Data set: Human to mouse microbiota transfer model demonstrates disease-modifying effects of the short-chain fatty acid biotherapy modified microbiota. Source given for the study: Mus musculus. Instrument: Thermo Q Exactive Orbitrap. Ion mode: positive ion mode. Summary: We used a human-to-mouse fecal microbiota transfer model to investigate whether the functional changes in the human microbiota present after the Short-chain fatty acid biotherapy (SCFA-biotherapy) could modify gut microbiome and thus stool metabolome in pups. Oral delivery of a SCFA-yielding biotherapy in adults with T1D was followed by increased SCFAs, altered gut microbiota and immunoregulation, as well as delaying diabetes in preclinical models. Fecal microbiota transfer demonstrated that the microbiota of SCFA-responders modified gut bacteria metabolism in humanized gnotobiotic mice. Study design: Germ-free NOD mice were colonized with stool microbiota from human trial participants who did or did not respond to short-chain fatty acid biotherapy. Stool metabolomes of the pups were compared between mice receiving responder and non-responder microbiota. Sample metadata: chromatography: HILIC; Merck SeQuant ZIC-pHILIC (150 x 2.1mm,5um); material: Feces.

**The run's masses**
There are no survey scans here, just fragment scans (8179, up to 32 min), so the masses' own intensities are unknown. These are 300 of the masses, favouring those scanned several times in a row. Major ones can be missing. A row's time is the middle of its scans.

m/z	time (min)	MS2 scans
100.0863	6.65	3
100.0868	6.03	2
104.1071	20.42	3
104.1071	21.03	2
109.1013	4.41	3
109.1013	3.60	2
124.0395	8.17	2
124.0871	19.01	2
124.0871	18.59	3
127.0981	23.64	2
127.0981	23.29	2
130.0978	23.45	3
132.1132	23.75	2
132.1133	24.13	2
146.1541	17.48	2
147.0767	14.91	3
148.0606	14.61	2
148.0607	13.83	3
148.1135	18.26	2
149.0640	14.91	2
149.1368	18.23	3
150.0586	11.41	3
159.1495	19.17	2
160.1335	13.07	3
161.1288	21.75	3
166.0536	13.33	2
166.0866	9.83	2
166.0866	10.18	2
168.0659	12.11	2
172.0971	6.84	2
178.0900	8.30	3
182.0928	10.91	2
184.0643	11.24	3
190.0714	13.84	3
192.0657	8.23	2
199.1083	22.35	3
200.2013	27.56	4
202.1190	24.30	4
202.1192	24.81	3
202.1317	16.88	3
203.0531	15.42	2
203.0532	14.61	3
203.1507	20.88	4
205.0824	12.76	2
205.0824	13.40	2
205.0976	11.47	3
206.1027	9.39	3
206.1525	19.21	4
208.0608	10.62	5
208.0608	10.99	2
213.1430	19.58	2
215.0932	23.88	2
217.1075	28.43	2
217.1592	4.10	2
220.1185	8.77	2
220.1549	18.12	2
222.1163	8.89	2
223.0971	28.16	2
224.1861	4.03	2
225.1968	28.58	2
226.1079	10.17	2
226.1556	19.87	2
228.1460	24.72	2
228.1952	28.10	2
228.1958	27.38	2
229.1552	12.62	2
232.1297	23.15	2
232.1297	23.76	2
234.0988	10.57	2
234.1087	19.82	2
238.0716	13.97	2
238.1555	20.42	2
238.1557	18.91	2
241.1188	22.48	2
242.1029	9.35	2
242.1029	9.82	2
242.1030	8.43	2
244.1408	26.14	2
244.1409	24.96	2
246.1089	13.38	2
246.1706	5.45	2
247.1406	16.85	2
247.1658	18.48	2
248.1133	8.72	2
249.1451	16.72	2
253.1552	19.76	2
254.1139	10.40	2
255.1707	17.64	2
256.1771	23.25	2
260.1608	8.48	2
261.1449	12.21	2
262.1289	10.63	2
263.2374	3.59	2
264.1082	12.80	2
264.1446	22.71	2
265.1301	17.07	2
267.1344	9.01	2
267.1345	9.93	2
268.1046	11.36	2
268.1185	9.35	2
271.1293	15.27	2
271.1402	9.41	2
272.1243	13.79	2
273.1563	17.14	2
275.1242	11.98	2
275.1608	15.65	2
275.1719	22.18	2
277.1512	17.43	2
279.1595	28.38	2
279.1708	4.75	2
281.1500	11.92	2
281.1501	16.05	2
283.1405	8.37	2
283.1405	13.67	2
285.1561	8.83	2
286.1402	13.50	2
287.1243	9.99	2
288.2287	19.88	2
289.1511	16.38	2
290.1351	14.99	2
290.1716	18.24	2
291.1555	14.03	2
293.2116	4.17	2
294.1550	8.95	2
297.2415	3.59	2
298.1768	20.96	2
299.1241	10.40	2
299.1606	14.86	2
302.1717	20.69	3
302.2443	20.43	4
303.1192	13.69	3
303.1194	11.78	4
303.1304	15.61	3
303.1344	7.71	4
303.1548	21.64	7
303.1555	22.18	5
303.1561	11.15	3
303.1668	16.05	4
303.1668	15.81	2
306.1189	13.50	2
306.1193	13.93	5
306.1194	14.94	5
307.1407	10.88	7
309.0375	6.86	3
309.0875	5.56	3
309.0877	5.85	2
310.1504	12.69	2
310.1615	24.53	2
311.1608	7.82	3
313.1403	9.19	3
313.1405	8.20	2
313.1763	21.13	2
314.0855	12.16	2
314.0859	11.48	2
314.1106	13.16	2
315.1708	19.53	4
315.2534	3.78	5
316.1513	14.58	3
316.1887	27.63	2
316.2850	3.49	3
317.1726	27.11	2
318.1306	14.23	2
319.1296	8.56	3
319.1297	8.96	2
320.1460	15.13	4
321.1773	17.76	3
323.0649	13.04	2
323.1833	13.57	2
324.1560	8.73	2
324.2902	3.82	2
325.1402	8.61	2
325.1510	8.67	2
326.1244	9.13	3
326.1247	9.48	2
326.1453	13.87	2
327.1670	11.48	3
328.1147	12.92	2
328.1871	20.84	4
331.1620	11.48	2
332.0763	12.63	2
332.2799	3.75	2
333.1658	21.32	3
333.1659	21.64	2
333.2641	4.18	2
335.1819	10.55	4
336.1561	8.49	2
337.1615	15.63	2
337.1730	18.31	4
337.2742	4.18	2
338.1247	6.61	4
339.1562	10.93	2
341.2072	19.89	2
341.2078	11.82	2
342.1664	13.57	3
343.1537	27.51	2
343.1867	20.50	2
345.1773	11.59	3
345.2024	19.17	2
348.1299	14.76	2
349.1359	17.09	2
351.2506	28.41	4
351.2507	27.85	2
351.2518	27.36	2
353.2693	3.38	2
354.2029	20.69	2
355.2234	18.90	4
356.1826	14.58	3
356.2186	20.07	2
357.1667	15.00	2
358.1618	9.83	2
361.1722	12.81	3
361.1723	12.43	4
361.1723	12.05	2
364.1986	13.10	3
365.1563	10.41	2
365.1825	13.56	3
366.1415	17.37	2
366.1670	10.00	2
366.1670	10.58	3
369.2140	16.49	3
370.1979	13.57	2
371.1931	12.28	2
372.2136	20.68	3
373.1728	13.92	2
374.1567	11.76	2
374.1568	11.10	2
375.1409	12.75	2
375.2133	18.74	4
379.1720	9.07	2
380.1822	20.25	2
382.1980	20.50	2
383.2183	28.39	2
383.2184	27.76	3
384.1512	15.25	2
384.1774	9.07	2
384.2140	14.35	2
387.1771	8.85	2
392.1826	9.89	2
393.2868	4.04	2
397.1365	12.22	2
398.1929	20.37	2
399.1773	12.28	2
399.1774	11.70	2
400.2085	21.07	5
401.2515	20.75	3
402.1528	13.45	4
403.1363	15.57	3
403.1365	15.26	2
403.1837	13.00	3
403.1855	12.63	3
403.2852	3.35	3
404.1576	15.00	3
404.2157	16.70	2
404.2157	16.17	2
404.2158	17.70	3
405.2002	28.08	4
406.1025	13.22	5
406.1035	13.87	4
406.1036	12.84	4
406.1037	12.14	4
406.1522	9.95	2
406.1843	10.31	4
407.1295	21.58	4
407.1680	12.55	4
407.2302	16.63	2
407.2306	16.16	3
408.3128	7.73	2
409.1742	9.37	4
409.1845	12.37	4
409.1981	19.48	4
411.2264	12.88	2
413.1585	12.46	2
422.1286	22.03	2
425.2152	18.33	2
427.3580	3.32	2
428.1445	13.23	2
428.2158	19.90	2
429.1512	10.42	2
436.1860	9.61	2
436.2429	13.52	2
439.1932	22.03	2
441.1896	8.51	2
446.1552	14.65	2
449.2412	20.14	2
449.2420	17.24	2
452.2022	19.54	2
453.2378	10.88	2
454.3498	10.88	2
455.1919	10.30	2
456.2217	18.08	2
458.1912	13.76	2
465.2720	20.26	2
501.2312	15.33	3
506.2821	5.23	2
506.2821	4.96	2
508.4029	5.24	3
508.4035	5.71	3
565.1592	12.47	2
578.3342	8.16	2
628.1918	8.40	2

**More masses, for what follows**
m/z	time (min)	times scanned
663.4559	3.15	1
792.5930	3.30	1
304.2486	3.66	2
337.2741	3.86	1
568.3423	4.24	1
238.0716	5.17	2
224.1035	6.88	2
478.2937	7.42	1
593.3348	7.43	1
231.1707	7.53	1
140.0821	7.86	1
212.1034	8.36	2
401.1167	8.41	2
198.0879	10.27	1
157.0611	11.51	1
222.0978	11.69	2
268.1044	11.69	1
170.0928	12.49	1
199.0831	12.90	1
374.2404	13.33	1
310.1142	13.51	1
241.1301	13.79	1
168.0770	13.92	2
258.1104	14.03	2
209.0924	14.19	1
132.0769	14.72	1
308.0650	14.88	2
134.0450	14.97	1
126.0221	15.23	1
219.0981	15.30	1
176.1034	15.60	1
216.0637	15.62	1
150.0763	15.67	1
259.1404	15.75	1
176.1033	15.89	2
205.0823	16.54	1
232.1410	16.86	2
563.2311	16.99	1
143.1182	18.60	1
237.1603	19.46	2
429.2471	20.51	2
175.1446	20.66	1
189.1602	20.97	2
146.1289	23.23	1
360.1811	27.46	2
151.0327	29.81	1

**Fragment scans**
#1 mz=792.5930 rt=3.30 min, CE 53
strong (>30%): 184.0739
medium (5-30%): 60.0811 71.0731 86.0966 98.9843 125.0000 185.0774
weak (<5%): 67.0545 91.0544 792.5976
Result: ether phosphatidylcholine; PC O-38:6; C46H82NO7P; [M+H]+.
Peaks: 792.5976: precursor; 184.0739: C5H15NO4P+; 125.0000: C2H6O4P+; 98.9843: H4O4P+; 91.0544: C7H7+; 86.0966: C5H12N+; 67.0545: C5H7+; 60.0811: C3H10N+

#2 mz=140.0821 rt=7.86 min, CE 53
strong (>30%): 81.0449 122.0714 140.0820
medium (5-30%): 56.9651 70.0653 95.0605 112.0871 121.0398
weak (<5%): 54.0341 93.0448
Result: [M+H]+ of C6H9N3O, probably 4-Amino-5-hydroxymethyl-2-methylpyrimidine, Cc1ncc(CO)c(=N)[nH]1. Estimated probability 0.76. Class: Diazines.
Peaks: 140.0820: precursor; 122.0714: C6H8N3+ (loss of H2O); 112.0871: C5H10N3+ (loss of CO); 95.0605: C5H7N2+ (loss of CH3NO); 93.0448: C5H5N2+ (loss of CH5NO); 81.0449: C4H5N2+ (loss of C2H5NO); 70.0653: C4H8N+ (loss of C2H2N2O); 54.0341: C3H4N+ (loss of C3H6N2O)
Chance of each structure for C6H9N3O [M+H]+: 76% 4-Amino-5-hydroxymethyl-2-methylpyrimidine, Cc1ncc(CO)c(=N)[nH]1; 24% other

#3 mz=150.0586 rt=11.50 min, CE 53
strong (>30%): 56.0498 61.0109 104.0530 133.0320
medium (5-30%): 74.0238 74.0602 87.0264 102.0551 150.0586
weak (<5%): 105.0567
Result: Level 2: Methionine | C5H11NO2S | [M+H]+ | CSCCC(N)C(=O)O. Belongs to Organic acids and derivatives / Carboxylic acids and derivatives.
Peaks: 150.0586: precursor; 133.0320: C5H9O2S+ (loss of NH3); 104.0530: C4H10NS+ (loss of CH2O2); 102.0551: C4H8NO2+ (loss of CH4S); 87.0264: C4H7S+ (loss of CH5NO2); 74.0602: C3H8NO+ (loss of C2H4OS); 74.0238: C2H4NO2+ (loss of C3H8S); 61.0109: C2H5S+ (loss of C3H7NO2); 56.0498: C3H6N+ (loss of C2H6O2S)

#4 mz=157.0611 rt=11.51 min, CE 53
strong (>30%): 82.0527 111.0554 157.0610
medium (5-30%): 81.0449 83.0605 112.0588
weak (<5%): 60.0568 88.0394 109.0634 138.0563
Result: [M+H]+ of C6H8N2O3, probably O=C(O)C(O)Cc1c[nH]cn1. Estimated probability 0.80. Class: Azoles.
Peaks: 157.0610: precursor; 111.0554: C5H7N2O+ (loss of CH2O2); 83.0605: C4H7N2+ from *Cc1c[nH]cn1; 81.0449: C4H5N2+ from *Cc1c[nH]cn1
Chance of each structure for C6H8N2O3 [M+H]+: 80% O=C(O)C(O)Cc1c[nH]cn1; 20% other

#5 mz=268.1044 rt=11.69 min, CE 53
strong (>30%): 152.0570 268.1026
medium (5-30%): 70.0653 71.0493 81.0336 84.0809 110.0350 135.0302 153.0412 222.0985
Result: Tentative: 2'-Deoxyguanosine (C10H13N5O4, [M+H]+), Nc1nc2c(ncn2C2CC(O)C(CO)O2)c(=O)[nH]1, or a close isomer. Belongs to Nucleosides, nucleotides, and analogues / Purine nucleosides.
Peaks: 268.1026: precursor; 153.0412: C5H5N4O2+; 152.0570: C5H6N5O+; 135.0302: C5H3N4O+; 110.0350: C4H4N3O+; 81.0336: C5H5O+; 71.0493: C4H7O+

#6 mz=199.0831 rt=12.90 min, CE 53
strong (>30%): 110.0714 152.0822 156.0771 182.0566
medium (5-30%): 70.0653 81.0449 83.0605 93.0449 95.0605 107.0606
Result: [M+H]+ of C7H10N4O3, probably 2-(carbamoylamino)-3-(1H-imidazol-5-yl)propanoic acid, NC(=O)NC(Cc1cnc[nH]1)C(=O)O. Estimated probability 0.71. Class: Carboxylic acids and derivatives.
Peaks: 182.0566: C7H8N3O3+ (loss of NH3); 156.0771: C6H10N3O2+ (loss of HNCO); 110.0714: C5H8N3+ histidine immonium; 107.0606: C6H7N2+ (loss of CH4N2O3); 95.0605: C5H7N2+; 93.0449: C5H5N2+; 83.0605: C4H7N2+ from *Cc1cnc[nH]1; 81.0449: C4H5N2+ from *Cc1cnc[nH]1; 70.0653: C4H8N+
Chance of each structure for C7H10N4O3 [M+H]+: 71% 2-(carbamoylamino)-3-(1H-imidazol-5-yl)propanoic acid, NC(=O)NC(Cc1cnc[nH]1)C(=O)O; 29% other

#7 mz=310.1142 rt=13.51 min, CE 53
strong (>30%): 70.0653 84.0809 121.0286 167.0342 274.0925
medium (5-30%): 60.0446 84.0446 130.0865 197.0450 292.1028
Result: [M+H]+ of C11H19NO9; best candidate, uncertain: N-acetylneuraminate, CC(=O)NC1C(O)CC(O)(C(=O)O)OC1C(O)C(O)CO. Estimated probability 0.66. Class: Organooxygen compounds.
Peaks: 292.1028: C11H18NO8+ (loss of H2O); 274.0925: C11H16NO7+ (loss of 2 H2O); 197.0450: C9H9O5+; 167.0342: C8H7O4+; 130.0865: C6H12NO2+; 121.0286: C7H5O2+; 84.0809: C5H10N+; 84.0446: C4H6NO+; 70.0653: C4H8N+; 60.0446: C2H6NO+
Chance of each structure for C11H19NO9 [M+H]+: 66% N-acetylneuraminate, CC(=O)NC1C(O)CC(O)(C(=O)O)OC1C(O)C(O)CO; 6% Aceneuramic acid, CC(=O)NC(C(O)CC(=O)C(=O)O)C(O)C(O)C(O)CO; 28% other

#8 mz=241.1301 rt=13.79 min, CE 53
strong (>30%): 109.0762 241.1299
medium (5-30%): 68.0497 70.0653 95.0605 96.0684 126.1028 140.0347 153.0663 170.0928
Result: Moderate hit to Anserine, Cn1cncc1CC(N=C(O)CCN)C(=O)O; C10H16N4O3 as [M+H]+. The formula is firmer than the structure. Class: Peptidomimetics.
Peaks: 241.1299: precursor; 170.0928: C7H12N3O2+ (loss of C3H5NO); 153.0663: C7H9N2O2+ (loss of C3H8N2O); 126.1028: C6H12N3+; 109.0762: C6H9N2+; 95.0605: C5H7N2+; 68.0497: C4H6N+

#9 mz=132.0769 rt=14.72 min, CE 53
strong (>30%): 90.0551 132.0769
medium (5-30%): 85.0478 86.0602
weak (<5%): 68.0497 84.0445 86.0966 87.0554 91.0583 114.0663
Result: [M+H]+ of C4H9N3O2, probably Creatine, CN(CC(=O)O)C(=N)N. Estimated probability 0.87.
Peaks: 132.0769: precursor; 90.0551: C3H8NO2+ (loss of CH2N2)
Chance of each structure for C4H9N3O2 [M+H]+: 87% Creatine, CN(CC(=O)O)C(=N)N; 13% other

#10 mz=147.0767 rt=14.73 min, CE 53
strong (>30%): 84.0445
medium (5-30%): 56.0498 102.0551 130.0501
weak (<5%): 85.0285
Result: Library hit: Glutamine; C5H10N2O3; [M+H]+; N=C(O)CCC(N)C(=O)O.
Peaks: 130.0501: C5H8NO3+ (loss of NH3); 102.0551: C4H8NO2+ (loss of CH3NO); 85.0285: C4H5O2+ (loss of CH6N2O); 84.0445: C4H6NO+ (loss of CH5NO2); 56.0498: C3H6N+ (loss of C2H5NO3)

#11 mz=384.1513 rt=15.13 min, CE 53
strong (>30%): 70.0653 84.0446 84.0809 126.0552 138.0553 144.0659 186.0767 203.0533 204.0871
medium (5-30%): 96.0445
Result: [M+H]+ of C14H25NO11; a weak lead is Gal.beta.1-4GlcNAc, CC(=O)NC1C(O)OC(CO)C(OC2OC(CO)C(O)C(O)C2O)C1O or something close to it. Estimated probability 0.67. Class: Organooxygen compounds.
Peaks: 204.0871: C8H14NO5+; 186.0767: C8H12NO4+; 144.0659: C6H10NO3+; 138.0553: C7H8NO2+; 126.0552: C6H8NO2+; 96.0445: C5H6NO+; 84.0809: C5H10N+; 84.0446: C4H6NO+; 70.0653: C4H8N+

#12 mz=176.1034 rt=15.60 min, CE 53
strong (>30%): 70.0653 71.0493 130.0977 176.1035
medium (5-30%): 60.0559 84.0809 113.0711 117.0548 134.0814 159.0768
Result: [M+H]+ of C6H13N3O3; best candidate, uncertain: 5-Guanidino-2-hydroxypentanoic acid, N=C(N)NCCCC(O)C(=O)O. Estimated probability 0.59.
Peaks: 176.1035: precursor; 159.0768: C6H11N2O3+ (loss of NH3); 134.0814: C5H12NO3+ (loss of CH2N2); 130.0977: C5H12N3O+ (loss of CH2O2); 117.0548: C5H9O3+ (loss of CH5N3); 113.0711: C5H9N2O+ (loss of CH5NO2); 84.0809: C5H10N+ (loss of CH4N2O3); 71.0493: C4H7O+; 70.0653: C4H8N+
Chance of each structure for C6H13N3O3 [M+H]+: 59% 5-Guanidino-2-hydroxypentanoic acid, N=C(N)NCCCC(O)C(=O)O; 41% other

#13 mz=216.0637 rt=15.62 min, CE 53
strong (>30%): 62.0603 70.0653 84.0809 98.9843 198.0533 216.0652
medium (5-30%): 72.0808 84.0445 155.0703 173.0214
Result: [M+H]+ of C5H14NO6P, probably glycerol-3-phosphoethanolamine, NCCOP(=O)(O)OCC(O)CO. Estimated probability 0.87.
Peaks: 216.0652: precursor; 198.0533: C5H13NO5P+ (loss of H2O); 173.0214: C3H10O6P+ (loss of C2H5N); 98.9843: H4O4P+; 84.0809: C5H10N+; 84.0445: C4H6NO+; 72.0808: C4H10N+; 70.0653: C4H8N+; 62.0603: C2H8NO+
Chance of each structure for C5H14NO6P [M+H]+: 87% glycerol-3-phosphoethanolamine, NCCOP(=O)(O)OCC(O)CO; 13% other

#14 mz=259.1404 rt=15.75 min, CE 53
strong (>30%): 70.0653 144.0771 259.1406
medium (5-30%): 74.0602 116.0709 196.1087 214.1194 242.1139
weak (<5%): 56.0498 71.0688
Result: [M+H]+ of C10H18N4O4; best candidate, uncertain: NC(CCCN=C1NC(=O)C(CCO)N1)C(=O)O. Estimated probability 0.52. Class: Carboxylic acids and derivatives.
Peaks: 259.1406: precursor; 242.1139: C10H16N3O4+ (loss of NH3); 214.1194: C9H16N3O3+ (loss of CH3NO); 196.1087: C9H14N3O2+ (loss of CH5NO2); 144.0771: C5H10N3O2+; 116.0709: C5H10NO2+; 74.0602: C3H8NO+; 70.0653: C4H8N+; 56.0498: C3H6N+
Chance of each structure for C10H18N4O4 [M+H]+: 52% NC(CCCN=C1NC(=O)C(CCO)N1)C(=O)O; 11% CC1(CO)NC(=NCCCC(N)C(=O)O)NC1=O; 37% other

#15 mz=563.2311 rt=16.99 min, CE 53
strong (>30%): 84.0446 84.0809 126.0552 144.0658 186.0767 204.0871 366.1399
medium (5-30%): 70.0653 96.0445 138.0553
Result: [M+NH4]+ of C20H35NO16; a weak lead is CC(=O)NC1C(OC2OC(CO)C(OC3OC(CO)C(O)C(O)C3O)C(O)C2O)OC(CO)C(O)C1O or something close to it. Estimated probability 0.51. Class: Organooxygen compounds.
Peaks: 366.1399: C14H24NO10+; 204.0871: C8H14NO5+; 186.0767: C8H12NO4+; 144.0658: C6H10NO3+; 138.0553: C7H8NO2+; 126.0552: C6H8NO2+; 96.0445: C5H6NO+; 84.0809: C5H10N+; 84.0446: C4H6NO+; 70.0653: C4H8N+

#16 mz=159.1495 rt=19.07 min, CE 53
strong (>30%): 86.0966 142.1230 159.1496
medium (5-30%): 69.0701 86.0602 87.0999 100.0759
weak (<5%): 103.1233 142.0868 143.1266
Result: [M+H]+, C8H18N2O, CCC(=O)NCCCCCN, C3:0 Cadaverine [level 2].
Peaks: 159.1496: precursor; 142.1230: C8H16NO+ (loss of NH3); 103.1233: C5H15N2+ from *NCCCCCN; 100.0759: C5H10NO+ from *CCNC(=O)CC; 86.0966: C5H12N+ from *CCCCCN; 86.0602: C4H8NO+ from *CNC(=O)CC; 69.0701: C5H9+ (loss of C3H10N2O)

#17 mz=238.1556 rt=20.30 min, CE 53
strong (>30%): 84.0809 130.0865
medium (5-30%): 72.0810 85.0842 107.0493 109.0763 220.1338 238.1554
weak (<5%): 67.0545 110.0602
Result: [M+H]+ of C12H19N3O2; best candidate, uncertain: 2-amino-6-(pyridin-2-ylmethylamino)hexanoic acid, NC(CCCCNCc1ccccn1)C(=O)O. Estimated probability 0.67. Class: Carboxylic acids and derivatives.
Peaks: 238.1554: precursor; 130.0865: C6H12NO2+; 110.0602: C6H8NO+; 109.0763: C6H9N2+; 107.0493: C7H7O+; 84.0809: C5H10N+; 72.0810: C4H10N+; 67.0545: C5H7+
Chance of each structure for C12H19N3O2 [M+H]+: 67% 2-amino-6-(pyridin-2-ylmethylamino)hexanoic acid, NC(CCCCNCc1ccccn1)C(=O)O; 33% other

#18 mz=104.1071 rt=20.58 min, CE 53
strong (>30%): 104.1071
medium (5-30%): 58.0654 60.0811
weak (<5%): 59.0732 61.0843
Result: C5H14NO, seen as [M]+; assigned to Choline, C[N+](C)(C)CCO. Estimated probability 0.93. Class: Organonitrogen compounds.
Peaks: 104.1071: precursor; 60.0811: C3H10N+ protonated trimethylamine; 58.0654: C3H8N+ dimethyliminium
Chance of each structure for C5H14NO [M]+: 93% Choline, C[N+](C)(C)CCO; 7% other

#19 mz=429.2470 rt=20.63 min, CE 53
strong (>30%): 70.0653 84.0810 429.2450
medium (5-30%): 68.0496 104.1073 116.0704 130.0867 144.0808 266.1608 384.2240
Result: [M+H]+ of C18H32N6O6; best candidate, uncertain: Glucosepane, NC(CCCCN1CC(O)C(O)CC2NC(=NCCCC(N)C(=O)O)N=C21)C(=O)O. Estimated probability 0.56.
Peaks: 429.2450: precursor; 384.2240: C17H30N5O5+ (loss of CH3NO); 144.0808: C10H10N+; 130.0867: C6H12NO2+; 116.0704: C5H10NO2+; 104.1073: C5H14NO+; 84.0810: C5H10N+; 70.0653: C4H8N+; 68.0496: C4H6N+
Chance of each structure for C18H32N6O6 [M+H]+: 56% Glucosepane, NC(CCCCN1CC(O)C(O)CC2NC(=NCCCC(N)C(=O)O)N=C21)C(=O)O; 44% other

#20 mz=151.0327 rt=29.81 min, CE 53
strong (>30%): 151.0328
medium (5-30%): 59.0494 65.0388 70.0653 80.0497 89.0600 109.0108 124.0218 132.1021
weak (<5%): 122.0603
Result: [M+H]+ of C7H6N2S; best candidate, uncertain: 2-Aminobenzothiazole, Nc1nc2ccccc2s1. Estimated probability 0.69.
Peaks: 151.0328: precursor; 124.0218: C6H6NS+ (loss of HCN); 109.0108: C6H5S+ (loss of CH2N2); 80.0497: C5H6N+ (loss of C2HNS); 65.0388: C5H5+ (loss of C2H2N2S)
Chance of each structure for C7H6N2S [M+H]+: 69% 2-Aminobenzothiazole, Nc1nc2ccccc2s1; 31% other

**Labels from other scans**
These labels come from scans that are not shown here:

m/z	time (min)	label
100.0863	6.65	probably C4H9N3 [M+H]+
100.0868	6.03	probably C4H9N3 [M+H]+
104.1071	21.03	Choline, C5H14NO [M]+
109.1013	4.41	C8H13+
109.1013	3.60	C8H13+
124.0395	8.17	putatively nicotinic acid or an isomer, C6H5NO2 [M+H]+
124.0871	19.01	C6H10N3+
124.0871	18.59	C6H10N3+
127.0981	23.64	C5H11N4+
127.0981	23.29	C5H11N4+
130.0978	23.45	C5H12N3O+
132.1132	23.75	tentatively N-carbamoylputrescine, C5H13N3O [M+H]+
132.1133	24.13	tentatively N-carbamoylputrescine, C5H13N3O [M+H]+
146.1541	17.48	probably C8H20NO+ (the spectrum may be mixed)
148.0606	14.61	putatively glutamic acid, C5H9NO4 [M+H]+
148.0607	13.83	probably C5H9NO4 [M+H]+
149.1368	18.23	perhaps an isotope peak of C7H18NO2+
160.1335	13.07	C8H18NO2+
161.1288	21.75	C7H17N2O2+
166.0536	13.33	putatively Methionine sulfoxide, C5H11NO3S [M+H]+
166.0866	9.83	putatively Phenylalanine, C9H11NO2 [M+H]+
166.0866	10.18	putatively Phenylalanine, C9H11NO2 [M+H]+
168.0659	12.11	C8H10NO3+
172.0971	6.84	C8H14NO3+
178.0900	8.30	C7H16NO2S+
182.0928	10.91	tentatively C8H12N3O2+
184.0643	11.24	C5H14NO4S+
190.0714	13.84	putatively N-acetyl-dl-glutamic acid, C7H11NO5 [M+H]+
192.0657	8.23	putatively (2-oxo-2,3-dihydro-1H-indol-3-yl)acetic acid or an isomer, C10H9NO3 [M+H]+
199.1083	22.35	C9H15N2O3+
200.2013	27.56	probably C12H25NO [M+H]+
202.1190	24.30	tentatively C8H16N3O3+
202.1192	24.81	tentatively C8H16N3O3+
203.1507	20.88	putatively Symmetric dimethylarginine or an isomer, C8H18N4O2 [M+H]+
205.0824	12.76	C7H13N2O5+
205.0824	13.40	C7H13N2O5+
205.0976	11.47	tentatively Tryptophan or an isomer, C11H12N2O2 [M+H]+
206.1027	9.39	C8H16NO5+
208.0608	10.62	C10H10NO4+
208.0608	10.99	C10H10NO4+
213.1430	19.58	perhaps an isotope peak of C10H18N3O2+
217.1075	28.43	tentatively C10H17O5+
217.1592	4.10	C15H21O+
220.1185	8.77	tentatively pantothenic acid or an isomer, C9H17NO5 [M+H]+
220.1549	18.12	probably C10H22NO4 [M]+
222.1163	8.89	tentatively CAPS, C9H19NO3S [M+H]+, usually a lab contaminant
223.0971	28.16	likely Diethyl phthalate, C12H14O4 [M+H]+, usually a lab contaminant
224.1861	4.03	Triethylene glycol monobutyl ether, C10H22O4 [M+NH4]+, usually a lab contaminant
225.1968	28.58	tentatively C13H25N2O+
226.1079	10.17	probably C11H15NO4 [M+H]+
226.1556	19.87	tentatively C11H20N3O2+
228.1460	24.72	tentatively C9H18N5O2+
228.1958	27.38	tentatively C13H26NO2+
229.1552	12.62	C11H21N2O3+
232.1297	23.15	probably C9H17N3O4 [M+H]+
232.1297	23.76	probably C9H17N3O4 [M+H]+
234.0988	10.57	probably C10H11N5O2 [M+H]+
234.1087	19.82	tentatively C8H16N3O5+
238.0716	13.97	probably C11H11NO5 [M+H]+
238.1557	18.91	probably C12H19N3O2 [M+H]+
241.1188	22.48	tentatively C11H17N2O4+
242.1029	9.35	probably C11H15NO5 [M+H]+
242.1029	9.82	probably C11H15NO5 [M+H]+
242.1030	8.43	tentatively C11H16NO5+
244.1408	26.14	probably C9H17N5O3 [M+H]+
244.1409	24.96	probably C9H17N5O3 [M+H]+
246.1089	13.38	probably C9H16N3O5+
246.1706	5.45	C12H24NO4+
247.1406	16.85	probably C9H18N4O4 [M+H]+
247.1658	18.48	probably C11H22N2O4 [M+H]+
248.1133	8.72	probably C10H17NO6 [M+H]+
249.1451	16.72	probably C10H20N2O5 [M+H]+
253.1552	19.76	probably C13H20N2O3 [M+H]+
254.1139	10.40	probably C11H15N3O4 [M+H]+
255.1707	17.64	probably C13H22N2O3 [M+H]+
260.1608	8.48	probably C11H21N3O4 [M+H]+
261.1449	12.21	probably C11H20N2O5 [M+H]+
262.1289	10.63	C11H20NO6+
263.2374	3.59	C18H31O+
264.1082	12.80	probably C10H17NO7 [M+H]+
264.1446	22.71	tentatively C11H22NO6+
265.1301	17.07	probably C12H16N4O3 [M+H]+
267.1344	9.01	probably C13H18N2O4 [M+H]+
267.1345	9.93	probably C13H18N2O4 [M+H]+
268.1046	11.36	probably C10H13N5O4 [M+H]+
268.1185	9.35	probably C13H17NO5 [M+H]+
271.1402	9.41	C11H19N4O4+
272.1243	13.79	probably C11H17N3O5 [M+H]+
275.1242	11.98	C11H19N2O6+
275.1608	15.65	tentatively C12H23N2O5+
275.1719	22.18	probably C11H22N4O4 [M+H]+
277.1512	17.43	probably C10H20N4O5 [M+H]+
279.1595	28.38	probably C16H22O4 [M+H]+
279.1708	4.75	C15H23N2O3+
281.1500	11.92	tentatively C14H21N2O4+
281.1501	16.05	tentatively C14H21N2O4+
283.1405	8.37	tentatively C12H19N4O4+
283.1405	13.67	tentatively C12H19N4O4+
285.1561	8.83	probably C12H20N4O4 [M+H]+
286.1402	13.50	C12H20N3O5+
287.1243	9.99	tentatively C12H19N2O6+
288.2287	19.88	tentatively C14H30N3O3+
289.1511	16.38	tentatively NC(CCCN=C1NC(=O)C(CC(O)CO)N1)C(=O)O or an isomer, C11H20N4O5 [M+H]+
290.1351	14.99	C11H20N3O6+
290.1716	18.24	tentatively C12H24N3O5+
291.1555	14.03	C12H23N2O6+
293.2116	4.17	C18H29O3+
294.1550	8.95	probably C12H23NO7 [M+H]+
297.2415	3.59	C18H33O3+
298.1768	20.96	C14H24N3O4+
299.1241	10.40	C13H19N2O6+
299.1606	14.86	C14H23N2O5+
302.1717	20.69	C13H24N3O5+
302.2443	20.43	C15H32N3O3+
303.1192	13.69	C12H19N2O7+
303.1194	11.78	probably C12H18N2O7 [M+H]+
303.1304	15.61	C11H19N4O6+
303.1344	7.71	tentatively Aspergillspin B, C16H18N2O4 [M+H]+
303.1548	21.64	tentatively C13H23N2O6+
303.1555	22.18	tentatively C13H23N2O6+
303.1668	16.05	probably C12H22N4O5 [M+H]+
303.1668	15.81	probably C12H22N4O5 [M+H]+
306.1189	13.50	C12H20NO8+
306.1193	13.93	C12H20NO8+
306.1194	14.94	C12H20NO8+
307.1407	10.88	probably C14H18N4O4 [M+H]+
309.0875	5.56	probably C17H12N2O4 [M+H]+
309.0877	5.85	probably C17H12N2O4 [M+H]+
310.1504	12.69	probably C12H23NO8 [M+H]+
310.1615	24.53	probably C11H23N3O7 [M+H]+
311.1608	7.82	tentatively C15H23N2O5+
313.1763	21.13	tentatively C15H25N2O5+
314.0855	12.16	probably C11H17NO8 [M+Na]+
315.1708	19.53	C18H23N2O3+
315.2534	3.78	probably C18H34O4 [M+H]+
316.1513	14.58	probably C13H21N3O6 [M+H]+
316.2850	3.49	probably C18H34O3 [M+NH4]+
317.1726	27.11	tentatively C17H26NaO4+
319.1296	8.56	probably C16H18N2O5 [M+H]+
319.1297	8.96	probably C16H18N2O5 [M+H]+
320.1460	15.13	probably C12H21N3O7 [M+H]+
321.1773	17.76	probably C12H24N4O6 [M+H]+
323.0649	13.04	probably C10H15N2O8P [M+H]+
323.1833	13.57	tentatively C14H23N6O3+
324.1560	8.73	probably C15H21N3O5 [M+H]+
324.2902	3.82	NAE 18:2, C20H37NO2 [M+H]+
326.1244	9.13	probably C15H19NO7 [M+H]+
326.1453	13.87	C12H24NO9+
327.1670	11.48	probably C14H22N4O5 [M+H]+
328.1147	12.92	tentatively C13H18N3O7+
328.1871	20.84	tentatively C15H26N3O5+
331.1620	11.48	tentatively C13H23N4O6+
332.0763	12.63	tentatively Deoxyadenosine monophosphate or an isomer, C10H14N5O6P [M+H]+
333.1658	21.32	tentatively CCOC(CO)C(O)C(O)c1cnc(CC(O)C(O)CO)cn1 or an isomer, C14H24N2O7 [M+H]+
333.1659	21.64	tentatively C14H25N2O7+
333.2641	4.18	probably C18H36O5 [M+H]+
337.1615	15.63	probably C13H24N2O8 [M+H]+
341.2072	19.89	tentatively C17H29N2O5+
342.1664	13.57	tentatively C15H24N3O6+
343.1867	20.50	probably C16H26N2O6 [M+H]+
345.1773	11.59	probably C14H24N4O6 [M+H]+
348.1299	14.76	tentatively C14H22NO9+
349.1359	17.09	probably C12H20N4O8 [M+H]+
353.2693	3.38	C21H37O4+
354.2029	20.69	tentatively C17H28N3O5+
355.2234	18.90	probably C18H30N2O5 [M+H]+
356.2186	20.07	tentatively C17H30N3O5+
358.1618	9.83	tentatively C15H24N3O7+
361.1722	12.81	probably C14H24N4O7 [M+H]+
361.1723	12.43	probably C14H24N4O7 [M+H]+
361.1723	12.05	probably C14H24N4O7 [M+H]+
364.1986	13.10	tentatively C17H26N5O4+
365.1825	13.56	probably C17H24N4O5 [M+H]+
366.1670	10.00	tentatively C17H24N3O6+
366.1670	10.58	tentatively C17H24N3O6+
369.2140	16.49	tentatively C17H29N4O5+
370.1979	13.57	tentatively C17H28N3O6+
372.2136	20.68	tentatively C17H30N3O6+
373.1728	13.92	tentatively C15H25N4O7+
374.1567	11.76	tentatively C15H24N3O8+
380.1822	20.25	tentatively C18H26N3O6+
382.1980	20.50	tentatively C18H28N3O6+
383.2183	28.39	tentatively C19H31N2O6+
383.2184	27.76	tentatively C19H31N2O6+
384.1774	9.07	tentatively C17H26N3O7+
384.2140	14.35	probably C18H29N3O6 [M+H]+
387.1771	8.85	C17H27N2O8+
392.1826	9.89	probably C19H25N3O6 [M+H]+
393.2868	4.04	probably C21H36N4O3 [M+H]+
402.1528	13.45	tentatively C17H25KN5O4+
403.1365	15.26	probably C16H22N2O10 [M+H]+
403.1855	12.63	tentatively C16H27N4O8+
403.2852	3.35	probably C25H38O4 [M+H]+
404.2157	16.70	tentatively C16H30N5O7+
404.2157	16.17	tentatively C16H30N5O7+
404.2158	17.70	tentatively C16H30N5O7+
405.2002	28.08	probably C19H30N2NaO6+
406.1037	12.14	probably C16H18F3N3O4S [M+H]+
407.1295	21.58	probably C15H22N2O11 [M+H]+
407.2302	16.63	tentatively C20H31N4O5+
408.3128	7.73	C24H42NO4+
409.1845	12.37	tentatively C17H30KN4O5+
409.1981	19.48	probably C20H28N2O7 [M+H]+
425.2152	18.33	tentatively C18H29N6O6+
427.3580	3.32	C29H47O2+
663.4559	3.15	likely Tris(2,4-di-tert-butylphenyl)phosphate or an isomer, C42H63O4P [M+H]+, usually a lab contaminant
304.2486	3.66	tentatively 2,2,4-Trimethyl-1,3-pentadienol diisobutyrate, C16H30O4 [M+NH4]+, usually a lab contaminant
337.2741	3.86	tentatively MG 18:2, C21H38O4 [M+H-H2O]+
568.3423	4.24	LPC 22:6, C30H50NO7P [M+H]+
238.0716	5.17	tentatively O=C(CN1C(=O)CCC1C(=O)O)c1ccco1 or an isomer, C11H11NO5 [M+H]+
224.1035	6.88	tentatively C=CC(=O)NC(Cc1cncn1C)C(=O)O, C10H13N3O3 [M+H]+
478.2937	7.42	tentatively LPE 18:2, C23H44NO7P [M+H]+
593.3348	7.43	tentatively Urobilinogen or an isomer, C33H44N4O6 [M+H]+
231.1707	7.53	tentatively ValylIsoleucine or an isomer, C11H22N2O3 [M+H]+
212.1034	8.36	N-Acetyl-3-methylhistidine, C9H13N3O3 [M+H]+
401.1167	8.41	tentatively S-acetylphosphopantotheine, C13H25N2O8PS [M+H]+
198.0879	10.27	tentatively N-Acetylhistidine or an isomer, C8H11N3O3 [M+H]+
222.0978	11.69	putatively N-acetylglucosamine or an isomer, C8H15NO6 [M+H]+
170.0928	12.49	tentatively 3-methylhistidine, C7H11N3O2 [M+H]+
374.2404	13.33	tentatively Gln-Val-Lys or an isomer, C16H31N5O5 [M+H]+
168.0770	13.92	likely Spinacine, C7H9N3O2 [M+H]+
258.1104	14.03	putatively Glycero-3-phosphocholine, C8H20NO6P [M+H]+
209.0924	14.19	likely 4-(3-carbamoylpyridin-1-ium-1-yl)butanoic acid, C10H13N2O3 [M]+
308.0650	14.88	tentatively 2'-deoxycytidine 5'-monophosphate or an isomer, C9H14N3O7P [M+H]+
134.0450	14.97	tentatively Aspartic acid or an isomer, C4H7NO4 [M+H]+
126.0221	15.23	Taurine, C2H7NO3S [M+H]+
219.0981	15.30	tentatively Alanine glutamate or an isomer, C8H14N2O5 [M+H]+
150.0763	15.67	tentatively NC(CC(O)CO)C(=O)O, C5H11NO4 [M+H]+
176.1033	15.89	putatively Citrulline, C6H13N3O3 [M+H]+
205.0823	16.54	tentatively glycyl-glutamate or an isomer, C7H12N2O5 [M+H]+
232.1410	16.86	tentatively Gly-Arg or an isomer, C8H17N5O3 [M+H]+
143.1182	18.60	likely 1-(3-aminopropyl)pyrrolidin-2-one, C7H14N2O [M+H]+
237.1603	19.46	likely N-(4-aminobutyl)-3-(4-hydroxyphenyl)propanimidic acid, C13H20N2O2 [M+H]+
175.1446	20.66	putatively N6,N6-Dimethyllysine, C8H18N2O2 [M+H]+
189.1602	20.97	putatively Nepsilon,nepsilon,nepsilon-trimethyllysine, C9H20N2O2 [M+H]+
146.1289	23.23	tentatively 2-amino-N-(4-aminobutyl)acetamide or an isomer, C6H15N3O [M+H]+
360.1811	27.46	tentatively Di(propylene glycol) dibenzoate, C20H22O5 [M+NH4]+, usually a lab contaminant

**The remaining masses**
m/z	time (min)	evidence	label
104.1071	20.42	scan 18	Choline, C5H14NO [M]+
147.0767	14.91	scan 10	putatively Glutamine, C5H10N2O3 [M+H]+
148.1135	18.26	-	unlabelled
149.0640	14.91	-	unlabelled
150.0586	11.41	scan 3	putatively Methionine, C5H11NO2S [M+H]+
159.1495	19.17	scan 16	putatively C3:0 Cadaverine, C8H18N2O [M+H]+
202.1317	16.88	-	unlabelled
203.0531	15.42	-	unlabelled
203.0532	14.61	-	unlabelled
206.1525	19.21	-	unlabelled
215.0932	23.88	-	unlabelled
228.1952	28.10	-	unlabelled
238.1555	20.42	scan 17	tentatively 2-amino-6-(pyridin-2-ylmethylamino)hexanoic acid, C12H19N3O2 [M+H]+
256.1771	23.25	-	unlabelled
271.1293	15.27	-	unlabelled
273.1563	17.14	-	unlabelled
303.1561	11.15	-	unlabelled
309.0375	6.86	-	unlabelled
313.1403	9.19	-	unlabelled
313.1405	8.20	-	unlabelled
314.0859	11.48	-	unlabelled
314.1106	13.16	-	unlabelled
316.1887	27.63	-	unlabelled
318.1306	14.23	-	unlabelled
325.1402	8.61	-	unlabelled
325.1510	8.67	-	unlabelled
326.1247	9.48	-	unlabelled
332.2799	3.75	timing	probably [M+NH4]+ of the molecule that gives 315.2534 (C18H34O4)
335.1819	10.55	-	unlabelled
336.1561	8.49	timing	probably [M+NH4]+ of the molecule that gives 319.1296 (C16H18N2O5)
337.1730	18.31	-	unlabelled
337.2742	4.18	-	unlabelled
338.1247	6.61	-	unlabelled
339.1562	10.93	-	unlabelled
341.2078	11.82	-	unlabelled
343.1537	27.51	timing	probably [M+H]+ of the molecule that gives 360.1811 (tentatively Di(propylene glycol) dibenzoate), usually a lab contaminant
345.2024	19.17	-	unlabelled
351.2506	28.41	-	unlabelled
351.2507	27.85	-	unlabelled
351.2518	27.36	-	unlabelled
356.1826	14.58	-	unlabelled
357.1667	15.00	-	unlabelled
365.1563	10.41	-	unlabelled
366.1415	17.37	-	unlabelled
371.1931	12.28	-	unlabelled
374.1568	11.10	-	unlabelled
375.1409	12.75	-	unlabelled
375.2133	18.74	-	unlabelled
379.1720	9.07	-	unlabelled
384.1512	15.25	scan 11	tentatively Gal.beta.1-4GlcNAc or an isomer, C14H25NO11 [M+H]+
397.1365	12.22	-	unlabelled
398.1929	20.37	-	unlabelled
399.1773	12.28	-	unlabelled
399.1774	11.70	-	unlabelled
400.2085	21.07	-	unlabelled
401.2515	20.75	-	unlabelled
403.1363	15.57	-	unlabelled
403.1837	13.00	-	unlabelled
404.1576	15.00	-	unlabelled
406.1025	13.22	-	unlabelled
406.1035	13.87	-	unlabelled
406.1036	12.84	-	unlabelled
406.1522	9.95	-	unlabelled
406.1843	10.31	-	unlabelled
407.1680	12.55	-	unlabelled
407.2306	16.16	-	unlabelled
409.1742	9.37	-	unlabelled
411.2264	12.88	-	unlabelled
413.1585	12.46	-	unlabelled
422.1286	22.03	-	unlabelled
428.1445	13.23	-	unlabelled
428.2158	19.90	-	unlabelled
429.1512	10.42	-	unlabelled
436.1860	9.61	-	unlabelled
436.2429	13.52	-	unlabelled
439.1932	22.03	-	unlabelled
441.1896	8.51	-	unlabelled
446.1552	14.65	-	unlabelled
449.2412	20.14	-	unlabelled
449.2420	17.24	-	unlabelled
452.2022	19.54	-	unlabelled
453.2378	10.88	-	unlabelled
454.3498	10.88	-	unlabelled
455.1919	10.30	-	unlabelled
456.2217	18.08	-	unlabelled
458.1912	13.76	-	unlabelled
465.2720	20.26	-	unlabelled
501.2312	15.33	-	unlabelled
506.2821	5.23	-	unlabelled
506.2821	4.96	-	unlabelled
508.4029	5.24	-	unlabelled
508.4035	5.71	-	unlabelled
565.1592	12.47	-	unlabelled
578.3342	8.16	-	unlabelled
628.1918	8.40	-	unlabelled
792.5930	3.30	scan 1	PC O-38:6, C46H82NO7P [M+H]+
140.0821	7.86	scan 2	likely 4-Amino-5-hydroxymethyl-2-methylpyrimidine, C6H9N3O [M+H]+
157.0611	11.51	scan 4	likely O=C(O)C(O)Cc1c[nH]cn1, C6H8N2O3 [M+H]+
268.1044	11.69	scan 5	tentatively 2'-Deoxyguanosine or an isomer, C10H13N5O4 [M+H]+
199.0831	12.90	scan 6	likely 2-(carbamoylamino)-3-(1H-imidazol-5-yl)propanoic acid, C7H10N4O3 [M+H]+
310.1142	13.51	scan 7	tentatively N-acetylneuraminate, C11H19NO9 [M+H]+
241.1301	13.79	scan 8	tentatively Anserine or an isomer, C10H16N4O3 [M+H]+
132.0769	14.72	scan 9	likely Creatine, C4H9N3O2 [M+H]+
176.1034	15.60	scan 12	tentatively 5-Guanidino-2-hydroxypentanoic acid, C6H13N3O3 [M+H]+
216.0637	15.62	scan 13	likely glycerol-3-phosphoethanolamine, C5H14NO6P [M+H]+
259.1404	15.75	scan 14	tentatively NC(CCCN=C1NC(=O)C(CCO)N1)C(=O)O, C10H18N4O4 [M+H]+
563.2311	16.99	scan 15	tentatively CC(=O)NC1C(OC2OC(CO)C(OC3OC(CO)C(O)C(O)C3O)C(O)C2O)OC(CO)C(O)C1O or an isomer, C20H35NO16 [M+NH4]+
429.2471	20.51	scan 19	tentatively Glucosepane, C18H32N6O6 [M+H]+
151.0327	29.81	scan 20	tentatively 2-Aminobenzothiazole, C7H6N2S [M+H]+

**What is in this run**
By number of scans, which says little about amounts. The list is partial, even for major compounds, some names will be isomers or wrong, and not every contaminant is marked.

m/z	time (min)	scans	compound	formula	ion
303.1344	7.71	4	tentatively Aspergillspin B	C16H18N2O4	[M+H]+
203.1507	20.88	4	putatively Symmetric dimethylarginine or an isomer	C8H18N4O2	[M+H]+
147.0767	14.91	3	putatively Glutamine	C5H10N2O3	[M+H]+
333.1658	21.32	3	tentatively CCOC(CO)C(O)C(O)c1cnc(CC(O)C(O)CO)cn1 or an isomer	C14H24N2O7	[M+H]+
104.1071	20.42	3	Choline	C5H14NO	[M]+
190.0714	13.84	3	putatively N-acetyl-dl-glutamic acid	C7H11NO5	[M+H]+
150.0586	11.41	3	putatively Methionine	C5H11NO2S	[M+H]+
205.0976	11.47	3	tentatively Tryptophan or an isomer	C11H12N2O2	[M+H]+
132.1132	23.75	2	tentatively N-carbamoylputrescine	C5H13N3O	[M+H]+
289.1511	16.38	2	tentatively NC(CCCN=C1NC(=O)C(CC(O)CO)N1)C(=O)O or an isomer	C11H20N4O5	[M+H]+
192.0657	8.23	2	putatively (2-oxo-2,3-dihydro-1H-indol-3-yl)acetic acid or an isomer	C10H9NO3	[M+H]+
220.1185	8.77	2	tentatively pantothenic acid or an isomer	C9H17NO5	[M+H]+
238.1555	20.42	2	tentatively 2-amino-6-(pyridin-2-ylmethylamino)hexanoic acid	C12H19N3O2	[M+H]+
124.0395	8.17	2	putatively nicotinic acid or an isomer	C6H5NO2	[M+H]+
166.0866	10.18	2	putatively Phenylalanine	C9H11NO2	[M+H]+
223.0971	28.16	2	likely Diethyl phthalate, usually a lab contaminant	C12H14O4	[M+H]+
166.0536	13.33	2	putatively Methionine sulfoxide	C5H11NO3S	[M+H]+
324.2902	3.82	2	NAE 18:2	C20H37NO2	[M+H]+
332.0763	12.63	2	tentatively Deoxyadenosine monophosphate or an isomer	C10H14N5O6P	[M+H]+
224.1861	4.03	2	Triethylene glycol monobutyl ether, usually a lab contaminant	C10H22O4	[M+NH4]+
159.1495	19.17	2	putatively C3:0 Cadaverine	C8H18N2O	[M+H]+
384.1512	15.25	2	tentatively Gal.beta.1-4GlcNAc or an isomer	C14H25NO11	[M+H]+
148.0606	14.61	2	putatively glutamic acid	C5H9NO4	[M+H]+
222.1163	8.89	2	tentatively CAPS, usually a lab contaminant	C9H19NO3S	[M+H]+
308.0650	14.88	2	tentatively 2'-deoxycytidine 5'-monophosphate or an isomer	C9H14N3O7P	[M+H]+
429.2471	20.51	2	tentatively Glucosepane	C18H32N6O6	[M+H]+
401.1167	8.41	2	tentatively S-acetylphosphopantotheine	C13H25N2O8PS	[M+H]+
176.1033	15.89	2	putatively Citrulline	C6H13N3O3	[M+H]+
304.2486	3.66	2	tentatively 2,2,4-Trimethyl-1,3-pentadienol diisobutyrate, usually a lab contaminant	C16H30O4	[M+NH4]+
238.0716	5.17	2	tentatively O=C(CN1C(=O)CCC1C(=O)O)c1ccco1 or an isomer	C11H11NO5	[M+H]+
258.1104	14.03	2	putatively Glycero-3-phosphocholine	C8H20NO6P	[M+H]+
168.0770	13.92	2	likely Spinacine	C7H9N3O2	[M+H]+
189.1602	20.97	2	putatively Nepsilon,nepsilon,nepsilon-trimethyllysine	C9H20N2O2	[M+H]+
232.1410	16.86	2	tentatively Gly-Arg or an isomer	C8H17N5O3	[M+H]+
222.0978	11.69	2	putatively N-acetylglucosamine or an isomer	C8H15NO6	[M+H]+
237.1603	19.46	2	likely N-(4-aminobutyl)-3-(4-hydroxyphenyl)propanimidic acid	C13H20N2O2	[M+H]+
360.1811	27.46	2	tentatively Di(propylene glycol) dibenzoate, usually a lab contaminant	C20H22O5	[M+NH4]+
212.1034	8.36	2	N-Acetyl-3-methylhistidine	C9H13N3O3	[M+H]+
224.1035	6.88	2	tentatively C=CC(=O)NC(Cc1cncn1C)C(=O)O	C10H13N3O3	[M+H]+
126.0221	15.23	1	Taurine	C2H7NO3S	[M+H]+
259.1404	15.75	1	tentatively NC(CCCN=C1NC(=O)C(CCO)N1)C(=O)O	C10H18N4O4	[M+H]+
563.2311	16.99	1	tentatively CC(=O)NC1C(OC2OC(CO)C(OC3OC(CO)C(O)C(O)C3O)C(O)C2O)OC(CO)C(O)C1O or an isomer	C20H35NO16	[M+NH4]+
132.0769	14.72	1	likely Creatine	C4H9N3O2	[M+H]+
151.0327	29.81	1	tentatively 2-Aminobenzothiazole	C7H6N2S	[M+H]+
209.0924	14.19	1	likely 4-(3-carbamoylpyridin-1-ium-1-yl)butanoic acid	C10H13N2O3	[M]+
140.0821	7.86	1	likely 4-Amino-5-hydroxymethyl-2-methylpyrimidine	C6H9N3O	[M+H]+
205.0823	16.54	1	tentatively glycyl-glutamate or an isomer	C7H12N2O5	[M+H]+
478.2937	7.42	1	tentatively LPE 18:2	C23H44NO7P	[M+H]+
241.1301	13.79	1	tentatively Anserine or an isomer	C10H16N4O3	[M+H]+
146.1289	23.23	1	tentatively 2-amino-N-(4-aminobutyl)acetamide or an isomer	C6H15N3O	[M+H]+
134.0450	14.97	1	tentatively Aspartic acid or an isomer	C4H7NO4	[M+H]+
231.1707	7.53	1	tentatively ValylIsoleucine or an isomer	C11H22N2O3	[M+H]+
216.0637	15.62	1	likely glycerol-3-phosphoethanolamine	C5H14NO6P	[M+H]+
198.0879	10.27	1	tentatively N-Acetylhistidine or an isomer	C8H11N3O3	[M+H]+
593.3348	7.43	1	tentatively Urobilinogen or an isomer	C33H44N4O6	[M+H]+
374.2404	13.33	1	tentatively Gln-Val-Lys or an isomer	C16H31N5O5	[M+H]+
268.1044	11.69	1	tentatively 2'-Deoxyguanosine or an isomer	C10H13N5O4	[M+H]+
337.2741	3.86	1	tentatively MG 18:2	C21H38O4	[M+H-H2O]+
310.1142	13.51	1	tentatively N-acetylneuraminate	C11H19NO9	[M+H]+
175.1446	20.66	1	putatively N6,N6-Dimethyllysine	C8H18N2O2	[M+H]+
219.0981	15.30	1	tentatively Alanine glutamate or an isomer	C8H14N2O5	[M+H]+
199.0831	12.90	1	likely 2-(carbamoylamino)-3-(1H-imidazol-5-yl)propanoic acid	C7H10N4O3	[M+H]+
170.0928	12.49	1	tentatively 3-methylhistidine	C7H11N3O2	[M+H]+
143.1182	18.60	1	likely 1-(3-aminopropyl)pyrrolidin-2-one	C7H14N2O	[M+H]+
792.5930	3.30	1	PC O-38:6	C46H82NO7P	[M+H]+
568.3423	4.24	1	LPC 22:6	C30H50NO7P	[M+H]+
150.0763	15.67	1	tentatively NC(CC(O)CO)C(=O)O	C5H11NO4	[M+H]+
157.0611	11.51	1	likely O=C(O)C(O)Cc1c[nH]cn1	C6H8N2O3	[M+H]+
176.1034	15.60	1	tentatively 5-Guanidino-2-hydroxypentanoic acid	C6H13N3O3	[M+H]+
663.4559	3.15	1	likely Tris(2,4-di-tert-butylphenyl)phosphate or an isomer, usually a lab contaminant	C42H63O4P	[M+H]+